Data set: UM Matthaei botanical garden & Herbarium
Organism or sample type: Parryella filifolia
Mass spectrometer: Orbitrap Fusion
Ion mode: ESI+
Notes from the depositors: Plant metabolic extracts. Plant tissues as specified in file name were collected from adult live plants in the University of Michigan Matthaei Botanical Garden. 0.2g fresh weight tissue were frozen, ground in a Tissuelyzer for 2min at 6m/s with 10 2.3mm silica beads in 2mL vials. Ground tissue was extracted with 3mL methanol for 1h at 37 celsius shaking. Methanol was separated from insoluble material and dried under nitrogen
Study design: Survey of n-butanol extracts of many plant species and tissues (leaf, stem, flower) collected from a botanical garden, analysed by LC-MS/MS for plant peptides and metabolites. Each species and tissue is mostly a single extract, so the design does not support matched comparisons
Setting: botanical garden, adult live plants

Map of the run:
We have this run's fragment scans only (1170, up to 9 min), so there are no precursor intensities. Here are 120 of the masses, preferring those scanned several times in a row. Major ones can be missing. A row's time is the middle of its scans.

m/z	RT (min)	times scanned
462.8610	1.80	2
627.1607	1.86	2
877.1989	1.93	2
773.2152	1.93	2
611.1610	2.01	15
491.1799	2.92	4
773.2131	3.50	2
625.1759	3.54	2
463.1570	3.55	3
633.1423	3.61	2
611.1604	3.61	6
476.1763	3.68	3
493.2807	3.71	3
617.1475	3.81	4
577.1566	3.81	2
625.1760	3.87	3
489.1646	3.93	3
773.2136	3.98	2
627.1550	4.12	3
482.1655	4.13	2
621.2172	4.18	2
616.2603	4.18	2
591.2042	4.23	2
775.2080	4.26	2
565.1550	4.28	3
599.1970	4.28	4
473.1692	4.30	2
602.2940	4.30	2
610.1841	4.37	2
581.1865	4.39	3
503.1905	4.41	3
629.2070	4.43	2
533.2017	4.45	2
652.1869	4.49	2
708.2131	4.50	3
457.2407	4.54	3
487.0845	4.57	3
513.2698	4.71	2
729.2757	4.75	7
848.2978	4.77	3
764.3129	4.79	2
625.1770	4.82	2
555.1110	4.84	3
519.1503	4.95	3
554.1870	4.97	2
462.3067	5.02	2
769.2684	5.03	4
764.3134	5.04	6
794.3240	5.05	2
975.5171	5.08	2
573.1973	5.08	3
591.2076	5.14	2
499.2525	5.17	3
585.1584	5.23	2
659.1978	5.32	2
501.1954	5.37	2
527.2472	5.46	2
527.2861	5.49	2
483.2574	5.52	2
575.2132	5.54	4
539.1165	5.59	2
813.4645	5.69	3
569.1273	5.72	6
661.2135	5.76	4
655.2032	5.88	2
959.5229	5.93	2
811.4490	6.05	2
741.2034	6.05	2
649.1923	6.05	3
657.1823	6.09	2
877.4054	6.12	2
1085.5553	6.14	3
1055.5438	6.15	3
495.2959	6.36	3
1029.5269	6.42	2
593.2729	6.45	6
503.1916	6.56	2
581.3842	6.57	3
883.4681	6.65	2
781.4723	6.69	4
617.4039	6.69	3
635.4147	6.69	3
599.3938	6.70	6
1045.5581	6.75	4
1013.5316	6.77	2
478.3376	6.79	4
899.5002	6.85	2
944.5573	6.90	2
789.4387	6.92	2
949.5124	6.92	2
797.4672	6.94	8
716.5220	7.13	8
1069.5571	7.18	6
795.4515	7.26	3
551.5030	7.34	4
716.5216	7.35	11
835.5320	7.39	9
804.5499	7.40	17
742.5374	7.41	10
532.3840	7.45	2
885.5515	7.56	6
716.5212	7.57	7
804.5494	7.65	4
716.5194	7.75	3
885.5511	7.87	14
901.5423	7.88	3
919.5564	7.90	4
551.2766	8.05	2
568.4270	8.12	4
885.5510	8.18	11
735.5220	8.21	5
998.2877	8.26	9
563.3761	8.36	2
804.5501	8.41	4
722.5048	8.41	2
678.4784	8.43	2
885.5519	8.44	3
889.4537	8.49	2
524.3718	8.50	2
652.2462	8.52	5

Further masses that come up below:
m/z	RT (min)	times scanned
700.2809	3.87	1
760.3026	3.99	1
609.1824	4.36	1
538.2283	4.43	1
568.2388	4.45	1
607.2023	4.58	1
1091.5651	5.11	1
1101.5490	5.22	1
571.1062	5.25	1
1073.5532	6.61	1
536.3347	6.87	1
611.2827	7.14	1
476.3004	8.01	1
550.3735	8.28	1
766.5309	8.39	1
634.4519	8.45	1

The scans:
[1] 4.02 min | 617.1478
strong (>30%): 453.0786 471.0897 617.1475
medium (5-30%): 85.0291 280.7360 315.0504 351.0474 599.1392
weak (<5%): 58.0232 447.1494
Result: Likely 2''-O-rhamnosylisoorietin, CC1OC(OC2C(c3c(O)cc4oc(-c5ccc(O)c(O)c5)cc(=O)c4c3O)OC(CO)C(O)C2O)C(O)C(O)C1O or a close isomer (C27H30O15, [M+Na]+).
Possible structures for C27H30O15 [M+Na]+ (probability): 2''-O-rhamnosylisoorietin, CC1OC(OC2C(c3c(O)cc4oc(-c5ccc(O)c(O)c5)cc(=O)c4c3O)OC(CO)C(O)C2O)C(O)C(O)C1O, p=26% | Orientin 2''-O-rhamnoside, CC1OC(OC2C(c3c(O)cc(O)c4c(=O)cc(-c5ccc(O)c(O)c5)oc34)OC(CO)C(O)C2O)C(O)C(O)C1O, p=6% | CC1OC(OC2C(c3c(O)cc(O)c4c(=O)c(O)c(-c5ccc(O)cc5)oc34)OC(CO)C(O)C2O)C(O)C(O)C1O, p=3% | other, p=65%

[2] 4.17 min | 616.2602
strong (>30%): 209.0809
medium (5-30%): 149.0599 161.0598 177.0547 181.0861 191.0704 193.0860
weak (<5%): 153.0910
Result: [M+NH4]+ of C28H38O14; a weak lead is COc1cc(C=CCO)cc(OC)c1OC(CO)C(O)c1cc(OC)c(OC2OC(CO)C(O)C(O)C2O)c(OC)c1 or something close to it. Class: Lignan glycosides.
Possible structures for C28H38O14 [M+NH4]+ (probability): COc1cc(C=CCO)cc(OC)c1OC(CO)C(O)c1cc(OC)c(OC2OC(CO)C(O)C(O)C2O)c(OC)c1, p=11% | COc1cc(C(O)C(COC2OC(CO)C(O)C(O)C2O)Oc2c(OC)cc(C=CCO)cc2OC)cc(OC)c1O, p=9% | COc1cc(C(O)C(CO)Oc2c(OC)cc(C=CCOC3OC(CO)C(O)C(O)C3O)cc2OC)cc(OC)c1O, p=4% | COc1cc(C(O)C(COC2C(O)OC(CO)C(O)C2O)Oc2c(OC)cc(C=CCO)cc2OC)cc(OC)c1O, p=3% | other, p=73%

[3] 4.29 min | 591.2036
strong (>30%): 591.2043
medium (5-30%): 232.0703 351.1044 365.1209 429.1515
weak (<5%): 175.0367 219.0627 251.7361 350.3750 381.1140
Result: [M+Na]+ of C27H36O13; a weak lead is Citrusin B, COc1cc(C(O)C(CO)Oc2c(OC)cc(C=CCO)cc2OC)ccc1OC1OC(CO)C(O)C(O)C1O or something close to it. Class: Lignan glycosides.

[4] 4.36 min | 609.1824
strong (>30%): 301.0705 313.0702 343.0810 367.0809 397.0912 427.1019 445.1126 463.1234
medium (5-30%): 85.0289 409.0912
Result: [M+H]+ of C28H32O15; a weak lead is COc1cc(-c2cc(=O)c3c(O)c(C4OC(CO)C(O)C(O)C4OC4OC(C)C(O)C(O)C4O)c(O)cc3o2)ccc1O or something close to it.

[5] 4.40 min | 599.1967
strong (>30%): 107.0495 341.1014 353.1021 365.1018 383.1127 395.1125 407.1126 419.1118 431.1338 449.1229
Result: Likely Phloretin + C-Hex, C-Hex, O=C(CCc1ccc(O)cc1)c1c(O)c(C2OC(CO)C(O)C(O)C2O)c(O)c(C2OC(CO)C(O)C(O)C2O)c1O (C27H34O15, [M+H]+). Class: Linear 1,3-diarylpropanoids.
Possible structures for C27H34O15 [M+H]+ (probability): Phloretin + C-Hex, C-Hex, O=C(CCc1ccc(O)cc1)c1c(O)c(C2OC(CO)C(O)C(O)C2O)c(O)c(C2OC(CO)C(O)C(O)C2O)c1O, p=75% | O=C(CCc1cc(C2OC(CO)C(O)C(O)C2O)c(O)c(C2OC(CO)C(O)C(O)C2O)c1)c1c(O)cc(O)cc1O, p=4% | other, p=21%

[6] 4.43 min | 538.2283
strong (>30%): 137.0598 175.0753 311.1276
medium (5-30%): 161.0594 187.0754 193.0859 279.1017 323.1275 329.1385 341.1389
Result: [M+NH4]+ of C26H32O11; a weak lead is COc1cc(C2Oc3c(OC)cc(C=CCO)cc3C2COC2OC(CO)C(O)C(O)C2O)ccc1O or something close to it. Class: 2-arylbenzofuran flavonoids.

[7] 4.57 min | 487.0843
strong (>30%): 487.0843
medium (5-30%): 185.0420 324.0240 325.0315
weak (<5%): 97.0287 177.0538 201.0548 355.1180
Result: [M+Na]+ of C21H20O12; a weak lead is Hyperoside, O=c1c(OC2OC(CO)C(O)C(O)C2O)c(-c2ccc(O)c(O)c2)oc2cc(O)cc(O)c12 or something close to it. Class: Flavonoids.

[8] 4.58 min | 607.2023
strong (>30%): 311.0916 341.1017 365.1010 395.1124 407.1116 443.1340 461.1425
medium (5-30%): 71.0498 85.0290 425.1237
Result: [M+H]+ of C29H34O14. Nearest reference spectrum embinin, COc1ccc(-c2cc(=O)c3c(O)c(C4OC(CO)C(O)C(O)C4OC4OC(C)C(O)C(O)C4O)c(OC)cc3o2)cc1; the fit is partial, so an isomer is as likely. (Phenylpropanoids and polyketides > Flavonoids)

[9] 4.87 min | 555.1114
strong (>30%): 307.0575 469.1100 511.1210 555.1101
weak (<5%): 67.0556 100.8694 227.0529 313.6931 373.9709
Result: Likely Maackiain-3-O-glucosyl-6''-O-malonate, O=C(O)CC(=O)OCC1OC(Oc2ccc3c(c2)OCC2c4cc5c(cc4OC32)OCO5)C(O)C(O)C1O or a close isomer (C25H24O13, [M+Na]+). Class: Isoflavonoids.
Possible structures for C25H24O13 [M+Na]+ (probability): Maackiain-3-O-glucosyl-6''-O-malonate, O=C(O)CC(=O)OCC1OC(Oc2ccc3c(c2)OCC2c4cc5c(cc4OC32)OCO5)C(O)C(O)C1O, p=25% | COc1ccc(-c2cc(=O)c3c(O)cc(OC4OC(COC(=O)CC(=O)O)C(O)C(O)C4O)cc3o2)cc1, p=15% | Biochanin A 7-(6-malonylglucoside), COc1ccc(-c2coc3cc(OC4OC(COC(=O)CC(=O)O)C(O)C(O)C4O)cc(O)c3c2=O)cc1, p=13% | other, p=47%

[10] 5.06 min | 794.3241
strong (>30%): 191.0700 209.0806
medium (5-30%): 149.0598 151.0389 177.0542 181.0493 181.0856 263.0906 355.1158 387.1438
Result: [M+NH4]+ of C38H48O17; a weak lead is COc1cc(C(O)C(CO)Oc2c(OC)cc(C3OC(c4cc(OC)c(O)c(OC)c4)C4COCC34)cc2OC)ccc1OC1OC(CO)C(O)C(O)C1O or something close to it. Class: Lignan glycosides.

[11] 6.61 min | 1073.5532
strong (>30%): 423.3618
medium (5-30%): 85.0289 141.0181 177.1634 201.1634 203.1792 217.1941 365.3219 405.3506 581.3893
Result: Likely CC1OC(OC2C(O)COC(OC3C(OC4CCC5(C)C(CCC6(C)C5CC=C5C7CC(C)(C)CCC7(C(=O)OC7OC(CO)C(O)C(O)C7O)CCC56C)C4(C)C)OC(C(=O)O)C(O)C3O)C2O)C(O)C(O)C1O or a close isomer (C53H84O22, [M+H]+).

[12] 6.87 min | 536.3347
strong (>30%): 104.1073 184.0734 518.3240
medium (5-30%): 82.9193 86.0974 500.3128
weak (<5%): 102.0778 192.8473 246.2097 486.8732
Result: Tentatively the lipid LPC 18:2;O (C26H50NO8P, [M+H]+).

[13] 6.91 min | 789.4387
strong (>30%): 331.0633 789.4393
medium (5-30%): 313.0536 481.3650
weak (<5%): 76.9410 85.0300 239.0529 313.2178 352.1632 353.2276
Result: Likely Soyasaponin IV, CC1(C)CC(O)C2(C)CCC3(C)C(=CCC4C5(C)CCC(OC6OC(C(=O)O)C(O)C(O)C6OC6OCC(O)C(O)C6O)C(C)(CO)C5CCC43C)C2C1 or a close isomer (C41H66O13, [M+Na]+).
Possible structures for C41H66O13 [M+Na]+ (probability): Soyasaponin IV, CC1(C)CC(O)C2(C)CCC3(C)C(=CCC4C5(C)CCC(OC6OC(C(=O)O)C(O)C(O)C6OC6OCC(O)C(O)C6O)C(C)(CO)C5CCC43C)C2C1, p=23% | other, p=77%

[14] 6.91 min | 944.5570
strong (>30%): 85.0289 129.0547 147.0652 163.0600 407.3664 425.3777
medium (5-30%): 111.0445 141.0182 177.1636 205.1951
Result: C48H78O17, [M+NH4]+, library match (level 2). SMILES CC1OC(OC2C(OC3C(OC4CCC5(C)C(CCC6(C)C5CC=C5C7CC(C)(C)CC(O)C7(C)CCC56C)C4(C)C)OC(C(=O)O)C(O)C3O)OC(CO)C(O)C2O)C(O)C(O)C1O Isomers are not excluded. Class: Prenol lipids.

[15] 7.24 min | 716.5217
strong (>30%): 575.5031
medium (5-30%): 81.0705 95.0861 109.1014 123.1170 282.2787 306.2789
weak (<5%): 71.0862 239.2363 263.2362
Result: phosphatidylethanolamine; PE 34:2; C39H74NO8P; [M+H]+.

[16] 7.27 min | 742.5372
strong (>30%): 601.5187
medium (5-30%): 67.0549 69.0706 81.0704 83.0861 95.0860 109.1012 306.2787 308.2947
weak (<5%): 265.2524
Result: phosphatidylethanolamine; PE 36:3; C41H76NO8P; [M+H]+. Sum composition; the individual chains are not resolved.

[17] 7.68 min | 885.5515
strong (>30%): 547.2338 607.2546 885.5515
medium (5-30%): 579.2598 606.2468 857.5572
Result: [M+H]+ of C55H72N4O6; a weak lead is Pheophytin-b, C=Cc1c(C)c2cc3nc(c4c5[nH]c(cc6nc(cc1[nH]2)C(C=O)=C6CC)c(C)c5C(=O)C4C(=O)OC)C(CCC(=O)OCC=C(C)CCCC(C)CCCC(C)CCCC(C)C)C3C or something close to it. Class: Tetrapyrroles and derivatives.

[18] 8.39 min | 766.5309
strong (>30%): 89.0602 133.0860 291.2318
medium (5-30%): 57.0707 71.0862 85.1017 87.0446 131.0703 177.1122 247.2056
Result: [M+NH4]+ of C39H72O13; a weak lead is CCCCCCCCCc1ccc(OCCOCCOCCOCCOCCOCCOCCOCCOCCOCCOCCOCCO)cc1 or something close to it.
Possible structures for C39H72O13 [M+NH4]+ (probability): CCCCCCCCCc1ccc(OCCOCCOCCOCCOCCOCCOCCOCCOCCOCCOCCOCCO)cc1, p=33% | CCCCCCC(C)(C)c1ccc(OCCOCCOCCOCCOCCOCCOCCOCCOCCOCCOCCOCCO)cc1, p=4% | other, p=63%

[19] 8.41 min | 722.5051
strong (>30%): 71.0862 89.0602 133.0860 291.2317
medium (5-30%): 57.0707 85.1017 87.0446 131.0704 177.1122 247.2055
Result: [M+NH4]+ of C37H68O12; a weak lead is CCCCCCCCCc1ccc(OCCOCCOCCOCCOCCOCCOCCOCCOCCOCCOCCO)cc1 or something close to it. Class: Phenol ethers.
Possible structures for C37H68O12 [M+NH4]+ (probability): CCCCCCCCCc1ccc(OCCOCCOCCOCCOCCOCCOCCOCCOCCOCCOCCO)cc1, p=37% | CCCCCCC(C)(C)c1ccc(OCCOCCOCCOCCOCCOCCOCCOCCOCCOCCOCCO)cc1, p=11% | CCC(C)CCC(CC)c1ccc(OCCOCCOCCOCCOCCOCCOCCOCCOCCOCCOCCO)cc1, p=6% | other, p=46%

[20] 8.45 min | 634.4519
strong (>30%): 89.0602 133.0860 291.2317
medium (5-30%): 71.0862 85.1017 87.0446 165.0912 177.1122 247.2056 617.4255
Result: Nonoxynol-9, C33H60O10, [M+NH4]+, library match (level 2). SMILES CCCCCCCCCc1ccc(OCCOCCOCCOCCOCCOCCOCCOCCOCCO)cc1. Class: Benzenoids > Phenol ethers.

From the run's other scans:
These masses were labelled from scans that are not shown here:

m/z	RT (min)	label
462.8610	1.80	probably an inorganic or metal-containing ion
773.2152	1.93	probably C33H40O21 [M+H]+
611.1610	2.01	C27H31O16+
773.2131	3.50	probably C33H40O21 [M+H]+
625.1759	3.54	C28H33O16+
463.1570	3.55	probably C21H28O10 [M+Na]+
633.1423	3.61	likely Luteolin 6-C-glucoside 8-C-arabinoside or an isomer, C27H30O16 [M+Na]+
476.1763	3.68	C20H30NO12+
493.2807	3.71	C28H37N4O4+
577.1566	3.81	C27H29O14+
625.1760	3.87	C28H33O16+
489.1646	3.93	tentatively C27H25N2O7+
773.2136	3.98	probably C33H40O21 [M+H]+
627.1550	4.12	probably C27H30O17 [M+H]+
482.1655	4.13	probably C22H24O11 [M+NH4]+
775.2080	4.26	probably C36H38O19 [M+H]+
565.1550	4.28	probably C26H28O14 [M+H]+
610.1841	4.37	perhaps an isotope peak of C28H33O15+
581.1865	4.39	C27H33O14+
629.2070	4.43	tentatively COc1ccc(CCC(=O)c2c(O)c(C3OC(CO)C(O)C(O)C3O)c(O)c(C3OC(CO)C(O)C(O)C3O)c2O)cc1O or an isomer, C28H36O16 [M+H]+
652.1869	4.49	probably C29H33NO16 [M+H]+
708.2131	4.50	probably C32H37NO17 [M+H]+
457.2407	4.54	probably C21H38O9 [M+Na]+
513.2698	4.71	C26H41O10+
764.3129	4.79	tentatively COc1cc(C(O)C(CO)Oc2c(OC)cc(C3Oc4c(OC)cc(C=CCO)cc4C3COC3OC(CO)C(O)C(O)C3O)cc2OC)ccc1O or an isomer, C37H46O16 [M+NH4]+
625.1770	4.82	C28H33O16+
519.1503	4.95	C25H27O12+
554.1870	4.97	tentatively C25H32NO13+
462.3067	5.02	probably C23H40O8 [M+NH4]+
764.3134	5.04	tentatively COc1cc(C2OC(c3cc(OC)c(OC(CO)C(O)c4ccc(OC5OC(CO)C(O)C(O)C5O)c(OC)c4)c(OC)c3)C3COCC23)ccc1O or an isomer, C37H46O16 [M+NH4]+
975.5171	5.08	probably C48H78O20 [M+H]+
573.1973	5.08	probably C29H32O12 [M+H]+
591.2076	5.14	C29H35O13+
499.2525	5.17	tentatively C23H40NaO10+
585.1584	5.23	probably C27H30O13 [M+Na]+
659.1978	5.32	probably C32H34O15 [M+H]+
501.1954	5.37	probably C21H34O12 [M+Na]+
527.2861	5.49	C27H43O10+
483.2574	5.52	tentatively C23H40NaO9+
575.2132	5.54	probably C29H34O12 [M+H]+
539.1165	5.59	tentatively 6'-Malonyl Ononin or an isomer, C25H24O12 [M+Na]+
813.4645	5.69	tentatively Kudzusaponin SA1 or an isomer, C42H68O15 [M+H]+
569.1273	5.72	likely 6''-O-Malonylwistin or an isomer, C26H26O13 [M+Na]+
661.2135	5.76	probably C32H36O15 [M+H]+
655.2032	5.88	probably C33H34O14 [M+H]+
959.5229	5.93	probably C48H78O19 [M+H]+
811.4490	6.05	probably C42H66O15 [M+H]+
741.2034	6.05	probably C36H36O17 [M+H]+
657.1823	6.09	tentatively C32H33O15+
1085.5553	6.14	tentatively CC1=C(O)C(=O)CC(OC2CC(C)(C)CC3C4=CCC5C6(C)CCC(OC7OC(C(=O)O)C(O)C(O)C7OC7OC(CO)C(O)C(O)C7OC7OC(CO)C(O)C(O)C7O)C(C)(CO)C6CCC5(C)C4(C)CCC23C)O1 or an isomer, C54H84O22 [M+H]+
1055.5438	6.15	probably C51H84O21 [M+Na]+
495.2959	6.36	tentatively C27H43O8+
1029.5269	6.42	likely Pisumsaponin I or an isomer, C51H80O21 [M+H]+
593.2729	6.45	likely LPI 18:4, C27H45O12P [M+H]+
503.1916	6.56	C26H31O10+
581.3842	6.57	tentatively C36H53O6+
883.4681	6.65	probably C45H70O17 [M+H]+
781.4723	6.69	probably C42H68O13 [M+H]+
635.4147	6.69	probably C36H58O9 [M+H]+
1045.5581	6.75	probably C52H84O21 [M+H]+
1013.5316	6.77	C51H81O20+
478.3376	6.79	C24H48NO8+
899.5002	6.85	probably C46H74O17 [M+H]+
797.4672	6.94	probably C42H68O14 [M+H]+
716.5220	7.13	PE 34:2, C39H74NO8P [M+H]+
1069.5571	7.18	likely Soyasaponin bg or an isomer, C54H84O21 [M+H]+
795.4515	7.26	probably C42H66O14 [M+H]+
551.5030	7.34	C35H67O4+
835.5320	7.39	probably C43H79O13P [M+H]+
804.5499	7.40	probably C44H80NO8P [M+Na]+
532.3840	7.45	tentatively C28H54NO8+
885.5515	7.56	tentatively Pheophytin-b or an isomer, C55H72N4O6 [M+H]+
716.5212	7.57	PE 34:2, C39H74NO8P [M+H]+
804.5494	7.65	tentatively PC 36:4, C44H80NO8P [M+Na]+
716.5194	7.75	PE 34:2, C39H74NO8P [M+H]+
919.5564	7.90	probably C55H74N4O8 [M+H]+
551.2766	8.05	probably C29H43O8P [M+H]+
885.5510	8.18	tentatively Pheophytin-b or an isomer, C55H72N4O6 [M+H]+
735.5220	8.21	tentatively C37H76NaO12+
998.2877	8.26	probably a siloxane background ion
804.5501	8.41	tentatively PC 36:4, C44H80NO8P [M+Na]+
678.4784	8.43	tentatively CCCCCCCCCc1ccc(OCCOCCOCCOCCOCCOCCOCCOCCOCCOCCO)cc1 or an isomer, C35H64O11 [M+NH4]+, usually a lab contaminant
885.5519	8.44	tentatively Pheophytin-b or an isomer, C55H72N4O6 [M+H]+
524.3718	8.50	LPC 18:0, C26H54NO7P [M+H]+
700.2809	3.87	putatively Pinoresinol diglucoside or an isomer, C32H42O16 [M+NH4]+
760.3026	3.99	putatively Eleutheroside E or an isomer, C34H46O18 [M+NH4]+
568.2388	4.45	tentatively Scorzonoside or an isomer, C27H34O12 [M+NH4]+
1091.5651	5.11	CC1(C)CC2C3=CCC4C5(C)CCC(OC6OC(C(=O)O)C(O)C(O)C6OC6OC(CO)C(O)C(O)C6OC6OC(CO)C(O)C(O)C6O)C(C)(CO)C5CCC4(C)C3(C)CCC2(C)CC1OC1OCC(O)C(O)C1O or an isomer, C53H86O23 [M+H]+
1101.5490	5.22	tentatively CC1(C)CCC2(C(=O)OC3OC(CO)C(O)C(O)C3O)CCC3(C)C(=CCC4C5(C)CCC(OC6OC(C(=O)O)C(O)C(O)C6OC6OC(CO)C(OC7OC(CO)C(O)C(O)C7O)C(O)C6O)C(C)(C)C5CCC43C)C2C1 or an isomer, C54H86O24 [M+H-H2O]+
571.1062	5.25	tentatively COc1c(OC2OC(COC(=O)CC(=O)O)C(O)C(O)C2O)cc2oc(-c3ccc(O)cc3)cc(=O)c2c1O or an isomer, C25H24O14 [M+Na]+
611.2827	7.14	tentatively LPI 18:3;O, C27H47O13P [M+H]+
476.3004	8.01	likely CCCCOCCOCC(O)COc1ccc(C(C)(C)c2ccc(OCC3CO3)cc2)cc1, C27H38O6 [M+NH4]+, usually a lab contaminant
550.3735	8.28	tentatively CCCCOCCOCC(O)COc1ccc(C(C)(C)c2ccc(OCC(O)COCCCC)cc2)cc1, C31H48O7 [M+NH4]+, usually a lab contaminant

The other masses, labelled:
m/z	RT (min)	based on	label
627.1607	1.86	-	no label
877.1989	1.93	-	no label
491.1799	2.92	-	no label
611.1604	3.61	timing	probably [M+H]+ of the molecule that gives 633.1423 (likely Luteolin 6-C-glucoside 8-C-arabinoside or an isomer)
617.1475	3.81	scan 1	likely 2''-O-rhamnosylisoorietin or an isomer, C27H30O15 [M+Na]+
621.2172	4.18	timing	probably [M+Na]+ of the molecule that gives 616.2603 (C28H38O14)
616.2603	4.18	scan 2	tentatively COc1cc(C=CCO)cc(OC)c1OC(CO)C(O)c1cc(OC)c(OC2OC(CO)C(O)C(O)C2O)c(OC)c1 or an isomer, C28H38O14 [M+NH4]+
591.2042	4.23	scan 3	tentatively Citrusin B or an isomer, C27H36O13 [M+Na]+
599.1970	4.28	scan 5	likely Phloretin + C-Hex, C-Hex, C27H34O15 [M+H]+
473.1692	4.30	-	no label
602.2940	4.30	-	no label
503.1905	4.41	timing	probably [M+H-H2O]+ of the molecule that gives 538.2283 (C26H32O11)
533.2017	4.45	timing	probably [M+H-H2O]+ of the molecule that gives 568.2388 (tentatively Scorzonoside or an isomer)
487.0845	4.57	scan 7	tentatively Hyperoside or an isomer, C21H20O12 [M+Na]+
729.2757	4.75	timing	probably [M+H-H2O]+ of the molecule that gives 764.3129 (C37H46O16)
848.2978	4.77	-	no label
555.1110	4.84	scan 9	likely Maackiain-3-O-glucosyl-6''-O-malonate or an isomer, C25H24O13 [M+Na]+
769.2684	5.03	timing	probably [M+Na]+ of the molecule that gives 764.3134 (C37H46O16)
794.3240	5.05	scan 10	tentatively COc1cc(C(O)C(CO)Oc2c(OC)cc(C3OC(c4cc(OC)c(O)c(OC)c4)C4COCC34)cc2OC)ccc1OC1OC(CO)C(O)C(O)C1O or an isomer, C38H48O17 [M+NH4]+
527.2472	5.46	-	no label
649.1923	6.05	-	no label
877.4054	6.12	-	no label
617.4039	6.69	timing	probably [M+H-H2O]+ of the molecule that gives 635.4147 (C36H58O9)
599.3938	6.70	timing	probably [M+H-2H2O]+ of the molecule that gives 635.4147 (C36H58O9)
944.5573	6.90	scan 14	putatively CC1OC(OC2C(OC3C(OC4CCC5(C)C(CCC6(C)C5CC=C5C7CC(C)(C)CC(O)C7(C)CCC56C)C4(C)C)OC(C(=O)O)C(O)C3O)OC(CO)C(O)C2O)C(O)C(O)C1O or an isomer, C48H78O17 [M+NH4]+
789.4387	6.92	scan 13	likely Soyasaponin IV or an isomer, C41H66O13 [M+Na]+
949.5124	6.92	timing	probably [M+Na]+ of the molecule that gives 944.5573 (C48H78O17)
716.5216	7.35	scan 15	PE 34:2, C39H74NO8P [M+H]+
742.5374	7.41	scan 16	PE 36:3, C41H76NO8P [M+H]+
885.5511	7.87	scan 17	tentatively Pheophytin-b or an isomer, C55H72N4O6 [M+H]+
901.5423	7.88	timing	probably [M+H-H2O]+ of the molecule that gives 919.5564 (C55H74N4O8)
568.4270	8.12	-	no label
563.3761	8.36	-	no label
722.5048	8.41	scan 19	tentatively CCCCCCCCCc1ccc(OCCOCCOCCOCCOCCOCCOCCOCCOCCOCCOCCO)cc1 or an isomer, C37H68O12 [M+NH4]+, usually a lab contaminant
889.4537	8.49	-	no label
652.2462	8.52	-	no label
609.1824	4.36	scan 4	tentatively COc1cc(-c2cc(=O)c3c(O)c(C4OC(CO)C(O)C(O)C4OC4OC(C)C(O)C(O)C4O)c(O)cc3o2)ccc1O or an isomer, C28H32O15 [M+H]+
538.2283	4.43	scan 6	tentatively COc1cc(C2Oc3c(OC)cc(C=CCO)cc3C2COC2OC(CO)C(O)C(O)C2O)ccc1O or an isomer, C26H32O11 [M+NH4]+
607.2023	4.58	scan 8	tentatively embinin or an isomer, C29H34O14 [M+H]+
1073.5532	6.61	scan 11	likely CC1OC(OC2C(O)COC(OC3C(OC4CCC5(C)C(CCC6(C)C5CC=C5C7CC(C)(C)CCC7(C(=O)OC7OC(CO)C(O)C(O)C7O)CCC56C)C4(C)C)OC(C(=O)O)C(O)C3O)C2O)C(O)C(O)C1O or an isomer, C53H84O22 [M+H]+
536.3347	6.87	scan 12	tentatively LPC 18:2;O, C26H50NO8P [M+H]+
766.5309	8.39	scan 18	tentatively CCCCCCCCCc1ccc(OCCOCCOCCOCCOCCOCCOCCOCCOCCOCCOCCOCCO)cc1 or an isomer, C39H72O13 [M+NH4]+, usually a lab contaminant
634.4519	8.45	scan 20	putatively Nonoxynol-9, C33H60O10 [M+NH4]+, usually a lab contaminant

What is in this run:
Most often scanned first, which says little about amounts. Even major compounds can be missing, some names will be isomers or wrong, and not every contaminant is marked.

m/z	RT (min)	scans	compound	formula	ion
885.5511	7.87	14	tentatively Pheophytin-b or an isomer	C55H72N4O6	[M+H]+
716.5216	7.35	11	PE 34:2	C39H74NO8P	[M+H]+
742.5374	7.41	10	PE 36:3	C41H76NO8P	[M+H]+
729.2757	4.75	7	tentatively COc1cc(C(O)C(CO)Oc2c(OC)cc(C3Oc4c(OC)cc(C=CCO)cc4C3COC3OC(CO)C(O)C(O)C3O)cc2OC)ccc1O or an isomer	C37H46O16	probably [M+H-H2O]+
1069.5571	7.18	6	likely Soyasaponin bg or an isomer	C54H84O21	[M+H]+
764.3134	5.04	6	tentatively COc1cc(C2OC(c3cc(OC)c(OC(CO)C(O)c4ccc(OC5OC(CO)C(O)C(O)C5O)c(OC)c4)c(OC)c3)C3COCC23)ccc1O or an isomer	C37H46O16	[M+NH4]+
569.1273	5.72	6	likely 6''-O-Malonylwistin or an isomer	C26H26O13	[M+Na]+
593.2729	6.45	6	likely LPI 18:4	C27H45O12P	[M+H]+
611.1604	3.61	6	likely Luteolin 6-C-glucoside 8-C-arabinoside or an isomer	C27H30O16	probably [M+H]+
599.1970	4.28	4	likely Phloretin + C-Hex, C-Hex	C27H34O15	[M+H]+
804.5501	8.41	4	tentatively PC 36:4	C44H80NO8P	[M+Na]+
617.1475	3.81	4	likely 2''-O-rhamnosylisoorietin or an isomer	C27H30O15	[M+Na]+
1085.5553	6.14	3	tentatively CC1=C(O)C(=O)CC(OC2CC(C)(C)CC3C4=CCC5C6(C)CCC(OC7OC(C(=O)O)C(O)C(O)C7OC7OC(CO)C(O)C(O)C7OC7OC(CO)C(O)C(O)C7O)C(C)(CO)C6CCC5(C)C4(C)CCC23C)O1 or an isomer	C54H84O22	[M+H]+
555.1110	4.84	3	likely Maackiain-3-O-glucosyl-6''-O-malonate or an isomer	C25H24O13	[M+Na]+
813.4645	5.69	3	tentatively Kudzusaponin SA1 or an isomer	C42H68O15	[M+H]+
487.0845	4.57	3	tentatively Hyperoside or an isomer	C21H20O12	[M+Na]+
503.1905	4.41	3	tentatively COc1cc(C2Oc3c(OC)cc(C=CCO)cc3C2COC2OC(CO)C(O)C(O)C2O)ccc1O or an isomer	C26H32O11	probably [M+H-H2O]+
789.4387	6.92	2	likely Soyasaponin IV or an isomer	C41H66O13	[M+Na]+
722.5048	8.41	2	tentatively CCCCCCCCCc1ccc(OCCOCCOCCOCCOCCOCCOCCOCCOCCOCCOCCO)cc1 or an isomer, usually a lab contaminant	C37H68O12	[M+NH4]+
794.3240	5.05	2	tentatively COc1cc(C(O)C(CO)Oc2c(OC)cc(C3OC(c4cc(OC)c(O)c(OC)c4)C4COCC34)cc2OC)ccc1OC1OC(CO)C(O)C(O)C1O or an isomer	C38H48O17	[M+NH4]+
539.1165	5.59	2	tentatively 6'-Malonyl Ononin or an isomer	C25H24O12	[M+Na]+
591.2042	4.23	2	tentatively Citrusin B or an isomer	C27H36O13	[M+Na]+
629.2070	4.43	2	tentatively COc1ccc(CCC(=O)c2c(O)c(C3OC(CO)C(O)C(O)C3O)c(O)c(C3OC(CO)C(O)C(O)C3O)c2O)cc1O or an isomer	C28H36O16	[M+H]+
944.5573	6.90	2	putatively CC1OC(OC2C(OC3C(OC4CCC5(C)C(CCC6(C)C5CC=C5C7CC(C)(C)CC(O)C7(C)CCC56C)C4(C)C)OC(C(=O)O)C(O)C3O)OC(CO)C(O)C2O)C(O)C(O)C1O or an isomer	C48H78O17	[M+NH4]+
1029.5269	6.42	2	likely Pisumsaponin I or an isomer	C51H80O21	[M+H]+
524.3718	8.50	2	LPC 18:0	C26H54NO7P	[M+H]+
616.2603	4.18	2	tentatively COc1cc(C=CCO)cc(OC)c1OC(CO)C(O)c1cc(OC)c(OC2OC(CO)C(O)C(O)C2O)c(OC)c1 or an isomer	C28H38O14	[M+NH4]+
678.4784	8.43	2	tentatively CCCCCCCCCc1ccc(OCCOCCOCCOCCOCCOCCOCCOCCOCCOCCO)cc1 or an isomer, usually a lab contaminant	C35H64O11	[M+NH4]+
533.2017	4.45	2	tentatively Scorzonoside or an isomer	C27H34O12	probably [M+H-H2O]+
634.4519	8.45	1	putatively Nonoxynol-9, usually a lab contaminant	C33H60O10	[M+NH4]+
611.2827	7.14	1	tentatively LPI 18:3;O	C27H47O13P	[M+H]+
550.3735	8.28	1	tentatively CCCCOCCOCC(O)COc1ccc(C(C)(C)c2ccc(OCC(O)COCCCC)cc2)cc1, usually a lab contaminant	C31H48O7	[M+NH4]+
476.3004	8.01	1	likely CCCCOCCOCC(O)COc1ccc(C(C)(C)c2ccc(OCC3CO3)cc2)cc1, usually a lab contaminant	C27H38O6	[M+NH4]+
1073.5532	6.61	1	likely CC1OC(OC2C(O)COC(OC3C(OC4CCC5(C)C(CCC6(C)C5CC=C5C7CC(C)(C)CCC7(C(=O)OC7OC(CO)C(O)C(O)C7O)CCC56C)C4(C)C)OC(C(=O)O)C(O)C3O)C2O)C(O)C(O)C1O or an isomer	C53H84O22	[M+H]+
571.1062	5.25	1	tentatively COc1c(OC2OC(COC(=O)CC(=O)O)C(O)C(O)C2O)cc2oc(-c3ccc(O)cc3)cc(=O)c2c1O or an isomer	C25H24O14	[M+Na]+
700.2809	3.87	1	putatively Pinoresinol diglucoside or an isomer	C32H42O16	[M+NH4]+
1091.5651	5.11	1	CC1(C)CC2C3=CCC4C5(C)CCC(OC6OC(C(=O)O)C(O)C(O)C6OC6OC(CO)C(O)C(O)C6OC6OC(CO)C(O)C(O)C6O)C(C)(CO)C5CCC4(C)C3(C)CCC2(C)CC1OC1OCC(O)C(O)C1O or an isomer	C53H86O23	[M+H]+
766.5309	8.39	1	tentatively CCCCCCCCCc1ccc(OCCOCCOCCOCCOCCOCCOCCOCCOCCOCCOCCOCCO)cc1 or an isomer, usually a lab contaminant	C39H72O13	[M+NH4]+
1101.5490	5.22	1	tentatively CC1(C)CCC2(C(=O)OC3OC(CO)C(O)C(O)C3O)CCC3(C)C(=CCC4C5(C)CCC(OC6OC(C(=O)O)C(O)C(O)C6OC6OC(CO)C(OC7OC(CO)C(O)C(O)C7O)C(O)C6O)C(C)(C)C5CCC43C)C2C1 or an isomer	C54H86O24	[M+H-H2O]+
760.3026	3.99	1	putatively Eleutheroside E or an isomer	C34H46O18	[M+NH4]+
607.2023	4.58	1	tentatively embinin or an isomer	C29H34O14	[M+H]+
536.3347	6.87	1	tentatively LPC 18:2;O	C26H50NO8P	[M+H]+
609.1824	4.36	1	tentatively COc1cc(-c2cc(=O)c3c(O)c(C4OC(CO)C(O)C(O)C4OC4OC(C)C(O)C(O)C4O)c(O)cc3o2)ccc1O or an isomer	C28H32O15	[M+H]+